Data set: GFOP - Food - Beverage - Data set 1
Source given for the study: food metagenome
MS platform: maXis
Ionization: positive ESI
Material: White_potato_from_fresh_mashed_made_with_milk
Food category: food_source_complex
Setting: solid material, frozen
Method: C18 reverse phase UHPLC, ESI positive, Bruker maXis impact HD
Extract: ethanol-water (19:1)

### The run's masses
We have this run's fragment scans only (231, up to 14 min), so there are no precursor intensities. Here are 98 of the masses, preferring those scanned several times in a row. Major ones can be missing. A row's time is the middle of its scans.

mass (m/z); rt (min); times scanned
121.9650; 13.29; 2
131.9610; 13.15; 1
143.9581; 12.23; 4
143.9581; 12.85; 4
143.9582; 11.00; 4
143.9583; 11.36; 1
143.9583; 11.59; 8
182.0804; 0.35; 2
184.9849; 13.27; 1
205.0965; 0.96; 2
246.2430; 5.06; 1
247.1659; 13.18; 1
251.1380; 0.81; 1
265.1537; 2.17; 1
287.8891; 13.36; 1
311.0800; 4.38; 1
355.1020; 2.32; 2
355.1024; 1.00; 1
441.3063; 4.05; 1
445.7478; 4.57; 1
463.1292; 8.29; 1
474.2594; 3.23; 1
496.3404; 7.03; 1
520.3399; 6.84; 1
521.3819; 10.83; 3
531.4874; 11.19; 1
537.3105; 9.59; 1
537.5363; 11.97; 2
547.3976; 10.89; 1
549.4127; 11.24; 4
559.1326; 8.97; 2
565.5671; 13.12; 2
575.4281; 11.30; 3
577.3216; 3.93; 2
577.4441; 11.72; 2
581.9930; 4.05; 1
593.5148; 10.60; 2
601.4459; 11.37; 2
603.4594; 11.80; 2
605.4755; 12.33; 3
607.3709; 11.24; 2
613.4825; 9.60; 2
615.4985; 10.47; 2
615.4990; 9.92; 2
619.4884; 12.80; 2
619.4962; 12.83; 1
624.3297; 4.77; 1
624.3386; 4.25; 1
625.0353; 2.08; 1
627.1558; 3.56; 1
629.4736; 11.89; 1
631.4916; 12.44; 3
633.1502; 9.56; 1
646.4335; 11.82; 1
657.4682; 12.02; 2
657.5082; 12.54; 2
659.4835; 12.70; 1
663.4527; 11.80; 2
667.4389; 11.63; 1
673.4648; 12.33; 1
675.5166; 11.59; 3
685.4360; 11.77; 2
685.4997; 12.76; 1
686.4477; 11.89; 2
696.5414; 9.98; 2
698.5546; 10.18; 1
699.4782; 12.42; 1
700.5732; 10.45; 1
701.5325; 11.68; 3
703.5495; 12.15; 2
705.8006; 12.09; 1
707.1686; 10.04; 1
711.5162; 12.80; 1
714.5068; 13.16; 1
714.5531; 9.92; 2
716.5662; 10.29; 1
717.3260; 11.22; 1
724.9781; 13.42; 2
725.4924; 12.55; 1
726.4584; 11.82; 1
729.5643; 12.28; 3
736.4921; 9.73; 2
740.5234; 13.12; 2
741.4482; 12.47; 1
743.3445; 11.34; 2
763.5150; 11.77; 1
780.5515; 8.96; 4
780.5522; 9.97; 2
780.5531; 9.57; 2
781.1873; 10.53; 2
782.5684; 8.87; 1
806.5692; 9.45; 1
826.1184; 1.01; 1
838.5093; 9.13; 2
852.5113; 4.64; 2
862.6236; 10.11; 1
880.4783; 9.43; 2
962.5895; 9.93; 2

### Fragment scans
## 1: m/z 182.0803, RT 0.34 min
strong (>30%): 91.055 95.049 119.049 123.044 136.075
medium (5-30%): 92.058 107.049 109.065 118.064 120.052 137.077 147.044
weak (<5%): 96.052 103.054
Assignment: C9H11NO3, seen as [M+H]+. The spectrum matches Tyrosine, c1cc(O)ccc1CC(N)C(=O)O (MSI level 2). Compound class: Carboxylic acids and derivatives.
Fragment ions: 91.055 C7H7+ benzyl/tropylium; 95.049 C6H7O+ (*c1ccc(O)cc1); 103.054 C8H7+ (loss of CH5NO3); 107.049 C7H7O+ hydroxybenzyl; 109.065 C7H9O+ (*Cc1ccc(O)cc1); 118.064 C8H8N+ (loss of CH2O2 + H2O); 119.049 C8H7O+ (loss of CH5NO2); 123.044 C7H7O2+ (loss of C2H5NO); 136.075 C8H10NO+ tyrosine immonium; 147.044 C9H7O2+ (loss of H2O + NH3)

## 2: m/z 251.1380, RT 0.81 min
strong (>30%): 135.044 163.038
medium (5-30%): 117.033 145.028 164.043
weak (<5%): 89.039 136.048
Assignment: [M+H]+ of C13H18N2O3, probably Caffeoyl putrescin, NCCCCNC(=O)C=Cc1ccc(O)c(O)c1. Confidence 0.88. Likely class: Cinnamic acids and derivatives.
Ranked candidates for C13H18N2O3 [M+H]+: Caffeoyl putrescin, NCCCCNC(=O)C=Cc1ccc(O)c(O)c1, p=0.88; other, p=0.12
Fragment ions: 117.033 C8H5O+; 135.044 C8H7O2+ (*C=Cc1ccc(O)c(O)c1); 163.038 C9H7O3+ caffeoyl acylium

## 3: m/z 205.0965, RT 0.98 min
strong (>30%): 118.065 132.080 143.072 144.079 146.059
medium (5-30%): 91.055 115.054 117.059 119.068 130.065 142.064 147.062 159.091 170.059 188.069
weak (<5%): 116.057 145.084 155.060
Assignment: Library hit: Tryptophan; C11H12N2O2; [M+H]+; NC(Cc1c[nH]c2ccccc12)C(=O)O.
Fragment ions: 91.055 C7H7+; 115.054 C9H7+ (loss of C2H6N2O2); 118.065 C8H8N+ (*c1c[nH]c2ccccc12); 130.065 C9H8N+ indolylmethyl (quinolinium); 132.080 C9H10N+ (*Cc1c[nH]c2ccccc12); 142.064 C10H8N+ (loss of CH5NO2); 144.079 C10H10N+ (loss of CH3NO2); 146.059 C9H8NO+ (loss of C2H5NO); 159.091 C10H11N2+ tryptophan immonium; 170.059 C11H8NO+ (loss of H2O + NH3); 188.069 C11H10NO2+ (loss of NH3)

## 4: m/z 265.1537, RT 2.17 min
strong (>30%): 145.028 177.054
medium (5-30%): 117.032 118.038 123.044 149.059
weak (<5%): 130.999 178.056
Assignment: Formula C14H20N2O3, ion [M+H]+. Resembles Feruloylputrescine (COc1cc(C=CC(=O)NCCCCN)ccc1O) but not peak for peak; possibly an isomer.
Fragment ions: 117.032 C8H5O+; 145.028 C9H5O2+; 149.059 C9H9O2+; 177.054 C10H9O3+ (loss of C4H12N2)

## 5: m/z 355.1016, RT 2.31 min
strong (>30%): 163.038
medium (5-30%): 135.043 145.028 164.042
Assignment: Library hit: Chlorogenic Acid; C16H18O9; [M+H]+; c1(C=CC(=O)OC2CC(O)(C(=O)O)CC(O)C2O)ccc(O)c(O)c1. The spectrum does not separate it from Cryptochlorogenic acid (O=C(C=Cc1ccc(O)c(O)c1)OC1C(O)CC(O)(C(=O)O)CC1O).
Fragment ions: 135.043 C8H7O2+; 145.028 C9H5O2+; 163.038 C9H7O3+

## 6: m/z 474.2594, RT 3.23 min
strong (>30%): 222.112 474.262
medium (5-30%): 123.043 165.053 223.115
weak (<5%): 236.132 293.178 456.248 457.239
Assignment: [M+H]+ of C25H35N3O6, probably Di-dihydrocaffeoyl spermidine, O=C(CCc1ccc(O)c(O)c1)NCCCCNCCCNC(=O)CCc1ccc(O)c(O)c1. Confidence 0.80. Likely class: Phenols.
Ranked candidates for C25H35N3O6 [M+H]+: Di-dihydrocaffeoyl spermidine, O=C(CCc1ccc(O)c(O)c1)NCCCCNCCCNC(=O)CCc1ccc(O)c(O)c1, p=0.80; NCCCCN(CCCNC(=O)CCc1ccc(O)c(O)c1)C(=O)CCc1ccc(O)c(O)c1, p=0.06; NCCCNCCCCN(C(=O)CCc1ccc(O)c(O)c1)C(=O)CCc1ccc(O)c(O)c1, p=0.03; NCCCN(CCCCNC(=O)CCc1ccc(O)c(O)c1)C(=O)CCc1ccc(O)c(O)c1, p=0.03; other, p=0.08
Fragment ions: 123.043 C7H7O2+ (*Cc1ccc(O)c(O)c1); 222.112 C12H16NO3+ (*CCCNC(=O)CCc1ccc(O)c(O)c1); 474.262 C25H36N3O6+ precursor

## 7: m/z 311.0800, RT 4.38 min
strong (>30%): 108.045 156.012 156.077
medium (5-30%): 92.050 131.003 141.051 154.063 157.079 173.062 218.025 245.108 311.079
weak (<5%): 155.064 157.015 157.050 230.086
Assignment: [M+H]+ of C12H14N4O4S, probably Sulfadimethoxine, COc1cc(NS(=O)(=O)c2ccc(N)cc2)nc(OC)n1. Confidence 0.78. Likely class: Benzene and substituted derivatives.
Ranked candidates for C12H14N4O4S [M+H]+: Sulfadimethoxine, COc1cc(NS(=O)(=O)c2ccc(N)cc2)nc(OC)n1, p=0.78; sulphamoprine, COc1cc(OC)nc(NS(=O)(=O)c2ccc(N)cc2)n1, p=0.09; Sulfadoxine, COc1ncnc(NS(=O)(=O)c2ccc(N)cc2)c1OC, p=0.05; other, p=0.08
Fragment ions: 92.050 C6H6N+ (*c1ccc(N)cc1); 108.045 C6H6NO+; 156.012 C6H6NO2S+ (*S(=O)(=O)c1ccc(N)cc1); 156.077 C6H10N3O2+ (*Nc1cc(OC)nc(OC)n1); 173.062 C8H13O2S+; 311.079 C12H15N4O4S+ precursor

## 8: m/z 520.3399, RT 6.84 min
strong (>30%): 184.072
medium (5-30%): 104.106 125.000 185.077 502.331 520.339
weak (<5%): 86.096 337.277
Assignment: [M+H]+ of LPC 18:2, C26H50NO7P (rule-based lipid annotation).
Fragment ions: 104.106 C5H14NO+; 125.000 C2H6O4P+; 184.072 C5H15NO4P+; 502.331 C26H49NO6P+ (loss of H2O); 520.339 C26H51NO7P+ precursor

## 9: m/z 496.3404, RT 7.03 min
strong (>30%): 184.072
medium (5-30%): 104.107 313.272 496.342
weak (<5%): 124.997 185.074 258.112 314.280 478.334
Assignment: [M+H]+ of LPC 16:0, C24H50NO7P (rule-based lipid annotation). Branching and the place of the chain on the backbone are not determined.
Fragment ions: 104.107 C5H14NO+; 184.072 C5H15NO4P+; 313.272 C19H37O3+; 496.342 C24H51NO7P+ precursor

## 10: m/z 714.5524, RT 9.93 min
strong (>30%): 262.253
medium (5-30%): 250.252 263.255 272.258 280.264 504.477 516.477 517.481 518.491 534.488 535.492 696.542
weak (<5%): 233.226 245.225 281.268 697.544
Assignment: Tentatively the lipid HexCer 34:2;O3 (C40H75NO9, [M+H]+). Confidence 0.53.
Fragment ions: 233.226 C17H29+; 250.252 C17H32N+; 262.253 C18H32N+; 272.258 C16H34NO2+; 280.264 C18H34NO+; 504.477 C33H62NO2+; 516.477 C34H62NO2+; 518.491 C34H64NO2+; 534.488 C34H64NO3+; 696.542 C40H74NO8+ (loss of H2O)

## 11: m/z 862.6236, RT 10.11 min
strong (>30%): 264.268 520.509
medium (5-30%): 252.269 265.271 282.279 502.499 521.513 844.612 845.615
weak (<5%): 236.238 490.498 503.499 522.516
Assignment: Hex2Cer 18:1;O2/16:0, C46H87NO13, [M+H]+ (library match). Compound class: dihexosylceramide.
Fragment ions: 252.269 C17H34N+; 264.268 C18H34N+; 282.279 C18H36NO+; 490.498 C33H64NO+; 502.499 C34H64NO+; 520.509 C34H66NO2+; 844.612 C46H86NO12+ (loss of H2O)

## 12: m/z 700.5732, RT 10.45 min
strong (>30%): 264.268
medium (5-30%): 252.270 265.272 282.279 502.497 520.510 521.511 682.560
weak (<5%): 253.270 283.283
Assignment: HexCer 18:1;O2/16:0, C40H77NO8, [M+H]+; hexosylceramide by its class-specific fragments. Double-bond positions are not determined.
Fragment ions: 252.270 C17H34N+; 264.268 C18H34N+; 282.279 C18H36NO+; 502.497 C34H64NO+; 520.510 C34H66NO2+; 682.560 C40H76NO7+ (loss of H2O)

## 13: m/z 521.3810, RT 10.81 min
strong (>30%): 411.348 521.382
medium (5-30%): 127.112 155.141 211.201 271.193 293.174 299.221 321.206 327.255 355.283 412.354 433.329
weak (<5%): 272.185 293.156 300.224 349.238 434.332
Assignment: C29H54NaO6+; most likely C29H54O6 as [M+Na]+. No structure assigned. Confidence 0.97. Likely class: Glycerolipids.
Fragment ions: 127.112 C8H15O+; 155.141 C10H19O+; 293.174 C15H26NaO4+; 321.206 C17H30NaO4+; 327.255 C19H35O4+; 411.348 C25H47O4+; 521.382 C29H54NaO6+ precursor

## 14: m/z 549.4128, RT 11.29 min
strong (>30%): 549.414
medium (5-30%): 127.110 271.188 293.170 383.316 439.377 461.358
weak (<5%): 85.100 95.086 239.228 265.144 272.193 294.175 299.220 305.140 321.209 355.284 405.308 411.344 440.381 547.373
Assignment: C31H58NaO6+; most likely C31H58O6 as [M+Na]+. No structure assigned. Confidence 0.89. Likely class: Glycerolipids. This scan alone may not settle the call.
Fragment ions: 85.100 C6H13+; 95.086 C7H11+; 127.110 C8H15O+; 265.144 C15H21O4+; 293.170 C15H26NaO4+; 549.414 C31H58NaO6+ precursor

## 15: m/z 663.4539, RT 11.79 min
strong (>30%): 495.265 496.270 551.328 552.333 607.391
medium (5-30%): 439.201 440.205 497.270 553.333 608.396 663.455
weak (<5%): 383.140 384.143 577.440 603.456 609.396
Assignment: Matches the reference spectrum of Tris(2,4-di-tert-butylphenyl)phosphate. Formula C42H63O4P, ion [M+H]+, structure CC(C)(C)c1ccc(OP(=O)(Oc2ccc(C(C)(C)C)cc2C(C)(C)C)Oc2ccc(C(C)(C)C)cc2C(C)(C)C)c(C(C)(C)C)c1. Class: Organic acids and derivatives > Organic phosphoric acids and derivatives.
Fragment ions: 383.140 C22H24O4P+; 439.201 C26H32O4P+; 495.265 C30H40O4P+; 551.328 C34H48O4P+; 607.391 C38H56O4P+ (loss of C4H8); 663.455 C42H64O4P+ precursor

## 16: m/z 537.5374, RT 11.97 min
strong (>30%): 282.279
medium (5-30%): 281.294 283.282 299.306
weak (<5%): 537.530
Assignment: [M+H]+ of C34H68N2O2; a weak lead is N-[2-(hexadecanoylamino)ethyl]hexadecanamide, CCCCCCCCCCCCCCCC(=O)NCCNC(=O)CCCCCCCCCCCCCCC or something close to it. Confidence 0.68. Likely class: Fatty Acyls.
Fragment ions: 281.294 C18H37N2+; 282.279 C18H36NO+; 299.306 C18H39N2O+; 537.530 C34H69N2O2+ precursor

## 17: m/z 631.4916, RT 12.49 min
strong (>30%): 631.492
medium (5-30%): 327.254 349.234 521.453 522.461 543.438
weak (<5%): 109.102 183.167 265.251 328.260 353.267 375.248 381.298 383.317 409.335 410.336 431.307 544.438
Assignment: C37H68NaO6+; most likely C37H68O6 as [M+Na]+. No structure assigned. Confidence 0.99.
Fragment ions: 109.102 C8H13+; 327.254 C19H35O4+; 375.248 C21H36NaO4+; 383.317 C23H43O4+; 431.307 C25H44NaO4+; 631.492 C37H68NaO6+ precursor

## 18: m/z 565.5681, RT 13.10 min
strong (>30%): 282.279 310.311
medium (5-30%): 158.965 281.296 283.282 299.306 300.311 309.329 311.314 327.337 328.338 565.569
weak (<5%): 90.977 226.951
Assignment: [M+H]+ of C36H72N2O2; a weak lead is N-[2-(hexadecanoylamino)ethyl]octadecanamide, CCCCCCCCCCCCCCCCCC(=O)NCCNC(=O)CCCCCCCCCCCCCCC or something close to it. This scan alone may not settle the call. Confidence 0.69.
Fragment ions: 281.296 C18H37N2+; 282.279 C18H36NO+; 299.306 C18H39N2O+; 310.311 C20H40NO+; 327.337 C20H43N2O+; 565.569 C36H73N2O2+ precursor

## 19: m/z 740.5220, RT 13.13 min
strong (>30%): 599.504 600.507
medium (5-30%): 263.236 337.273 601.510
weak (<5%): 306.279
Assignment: Level 3: PE 36:4 | C41H74NO8P | [M+H]+. Only the total of carbons and double bonds is known.
Fragment ions: 263.236 C18H31O+; 306.279 C20H36NO+; 337.273 C21H37O3+; 599.504 C39H67O4+

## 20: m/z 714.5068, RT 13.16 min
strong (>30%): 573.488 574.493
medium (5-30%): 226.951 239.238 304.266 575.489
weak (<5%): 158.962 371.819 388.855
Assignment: Fragments are those of a phosphatidylethanolamine. Mass fits PE 34:3, C39H72NO8P, as [M+H]+. Sum composition; the individual chains are not resolved.
Fragment ions: 239.238 C16H31O+; 573.488 C37H65O4+

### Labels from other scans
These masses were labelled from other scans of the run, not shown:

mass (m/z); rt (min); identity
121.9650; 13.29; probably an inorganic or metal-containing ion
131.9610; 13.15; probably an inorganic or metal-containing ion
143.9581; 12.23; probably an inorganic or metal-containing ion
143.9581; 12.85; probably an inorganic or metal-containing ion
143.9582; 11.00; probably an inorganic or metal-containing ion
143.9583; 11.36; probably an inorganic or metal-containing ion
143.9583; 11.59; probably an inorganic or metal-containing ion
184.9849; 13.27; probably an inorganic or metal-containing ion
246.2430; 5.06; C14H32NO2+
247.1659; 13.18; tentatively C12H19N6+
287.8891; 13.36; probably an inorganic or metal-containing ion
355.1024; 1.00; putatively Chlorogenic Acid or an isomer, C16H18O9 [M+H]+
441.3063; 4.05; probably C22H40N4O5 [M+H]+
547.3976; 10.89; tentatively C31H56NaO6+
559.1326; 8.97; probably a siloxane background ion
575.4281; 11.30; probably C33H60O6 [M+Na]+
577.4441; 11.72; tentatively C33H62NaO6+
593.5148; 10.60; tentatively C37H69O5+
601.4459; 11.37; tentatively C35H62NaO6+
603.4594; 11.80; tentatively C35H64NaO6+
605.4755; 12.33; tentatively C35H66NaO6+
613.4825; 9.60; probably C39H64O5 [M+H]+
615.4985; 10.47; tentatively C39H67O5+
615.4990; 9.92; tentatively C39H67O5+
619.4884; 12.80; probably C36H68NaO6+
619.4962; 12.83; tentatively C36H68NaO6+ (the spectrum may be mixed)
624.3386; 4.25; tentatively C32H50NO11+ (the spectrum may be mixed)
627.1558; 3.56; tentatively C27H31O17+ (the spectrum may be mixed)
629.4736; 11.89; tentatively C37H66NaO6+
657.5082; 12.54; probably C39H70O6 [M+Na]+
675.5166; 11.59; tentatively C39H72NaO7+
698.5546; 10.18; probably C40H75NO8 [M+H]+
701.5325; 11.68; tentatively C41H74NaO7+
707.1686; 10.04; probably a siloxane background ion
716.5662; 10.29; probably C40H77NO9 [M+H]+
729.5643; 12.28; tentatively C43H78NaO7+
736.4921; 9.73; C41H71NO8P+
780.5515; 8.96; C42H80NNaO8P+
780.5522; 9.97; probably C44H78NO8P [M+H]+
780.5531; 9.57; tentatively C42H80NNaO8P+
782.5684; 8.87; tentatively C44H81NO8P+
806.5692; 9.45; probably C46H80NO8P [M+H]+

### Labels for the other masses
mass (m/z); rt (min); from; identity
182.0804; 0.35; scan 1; putatively Tyrosine, C9H11NO3 [M+H]+
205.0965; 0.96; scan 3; putatively Tryptophan, C11H12N2O2 [M+H]+
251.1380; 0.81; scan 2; likely Caffeoyl putrescin, C13H18N2O3 [M+H]+
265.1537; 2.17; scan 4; tentatively Feruloylputrescine or an isomer, C14H20N2O3 [M+H]+
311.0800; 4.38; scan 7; likely Sulfadimethoxine, C12H14N4O4S [M+H]+, often an added standard
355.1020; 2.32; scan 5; putatively Chlorogenic Acid or an isomer, C16H18O9 [M+H]+
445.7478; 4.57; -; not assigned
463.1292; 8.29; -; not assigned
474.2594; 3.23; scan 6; likely Di-dihydrocaffeoyl spermidine, C25H35N3O6 [M+H]+
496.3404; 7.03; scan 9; LPC 16:0, C24H50NO7P [M+H]+
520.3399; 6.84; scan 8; LPC 18:2, C26H50NO7P [M+H]+
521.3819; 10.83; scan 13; probably C29H54O6 [M+Na]+
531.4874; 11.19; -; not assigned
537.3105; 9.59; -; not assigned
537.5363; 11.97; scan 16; tentatively N-[2-(hexadecanoylamino)ethyl]hexadecanamide or an isomer, C34H68N2O2 [M+H]+, usually a lab contaminant
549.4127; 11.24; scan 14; probably C31H58O6 [M+Na]+
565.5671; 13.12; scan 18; tentatively N-[2-(hexadecanoylamino)ethyl]octadecanamide or an isomer, C36H72N2O2 [M+H]+, usually a lab contaminant
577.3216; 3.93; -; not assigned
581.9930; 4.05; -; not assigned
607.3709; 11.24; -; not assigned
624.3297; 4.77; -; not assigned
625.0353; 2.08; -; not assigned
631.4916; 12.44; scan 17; probably C37H68O6 [M+Na]+
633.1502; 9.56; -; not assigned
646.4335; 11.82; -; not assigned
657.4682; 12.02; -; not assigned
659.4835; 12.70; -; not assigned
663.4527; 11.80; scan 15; putatively Tris(2,4-di-tert-butylphenyl)phosphate, C42H63O4P [M+H]+, usually a lab contaminant
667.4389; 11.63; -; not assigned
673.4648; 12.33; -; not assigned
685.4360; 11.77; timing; probably [M+Na]+ of the molecule that gives 663.4527 (putatively Tris(2,4-di-tert-butylphenyl)phosphate), usually a lab contaminant
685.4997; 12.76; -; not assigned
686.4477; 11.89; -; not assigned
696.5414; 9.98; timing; probably [M+H-H2O]+ of the molecule that gives 714.5531 (tentatively HexCer 34:2;O3)
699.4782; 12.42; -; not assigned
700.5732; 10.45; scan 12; HexCer 18:1;O2/16:0, C40H77NO8 [M+H]+
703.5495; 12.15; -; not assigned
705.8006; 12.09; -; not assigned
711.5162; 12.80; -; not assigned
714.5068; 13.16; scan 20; PE 34:3, C39H72NO8P [M+H]+
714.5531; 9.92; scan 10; tentatively HexCer 34:2;O3, C40H75NO9 [M+H]+
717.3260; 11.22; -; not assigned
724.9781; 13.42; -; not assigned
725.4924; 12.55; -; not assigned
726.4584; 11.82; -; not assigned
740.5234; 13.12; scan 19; PE 36:4, C41H74NO8P [M+H]+
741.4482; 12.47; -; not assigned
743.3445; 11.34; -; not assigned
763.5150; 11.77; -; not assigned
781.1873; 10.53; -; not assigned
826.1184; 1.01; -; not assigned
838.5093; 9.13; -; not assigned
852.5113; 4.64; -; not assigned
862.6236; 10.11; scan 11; putatively Hex2Cer 18:1;O2/16:0, C46H87NO13 [M+H]+
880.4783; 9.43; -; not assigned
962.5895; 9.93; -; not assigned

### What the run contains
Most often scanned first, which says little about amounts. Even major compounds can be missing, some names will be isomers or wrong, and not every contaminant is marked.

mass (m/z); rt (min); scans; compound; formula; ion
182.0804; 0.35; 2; putatively Tyrosine; C9H11NO3; [M+H]+
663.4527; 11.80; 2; putatively Tris(2,4-di-tert-butylphenyl)phosphate, usually a lab contaminant; C42H63O4P; [M+H]+
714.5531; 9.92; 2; tentatively HexCer 34:2;O3; C40H75NO9; [M+H]+
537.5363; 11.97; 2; tentatively N-[2-(hexadecanoylamino)ethyl]hexadecanamide or an isomer, usually a lab contaminant; C34H68N2O2; [M+H]+
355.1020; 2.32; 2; putatively Chlorogenic Acid or an isomer; C16H18O9; [M+H]+
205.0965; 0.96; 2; putatively Tryptophan; C11H12N2O2; [M+H]+
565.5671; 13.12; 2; tentatively N-[2-(hexadecanoylamino)ethyl]octadecanamide or an isomer, usually a lab contaminant; C36H72N2O2; [M+H]+
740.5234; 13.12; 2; PE 36:4; C41H74NO8P; [M+H]+
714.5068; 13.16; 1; PE 34:3; C39H72NO8P; [M+H]+
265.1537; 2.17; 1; tentatively Feruloylputrescine or an isomer; C14H20N2O3; [M+H]+
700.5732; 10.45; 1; HexCer 18:1;O2/16:0; C40H77NO8; [M+H]+
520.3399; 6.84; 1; LPC 18:2; C26H50NO7P; [M+H]+
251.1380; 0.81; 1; likely Caffeoyl putrescin; C13H18N2O3; [M+H]+
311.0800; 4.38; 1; likely Sulfadimethoxine, often an added standard; C12H14N4O4S; [M+H]+
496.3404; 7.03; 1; LPC 16:0; C24H50NO7P; [M+H]+
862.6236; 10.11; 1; putatively Hex2Cer 18:1;O2/16:0; C46H87NO13; [M+H]+
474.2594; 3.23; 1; likely Di-dihydrocaffeoyl spermidine; C25H35N3O6; [M+H]+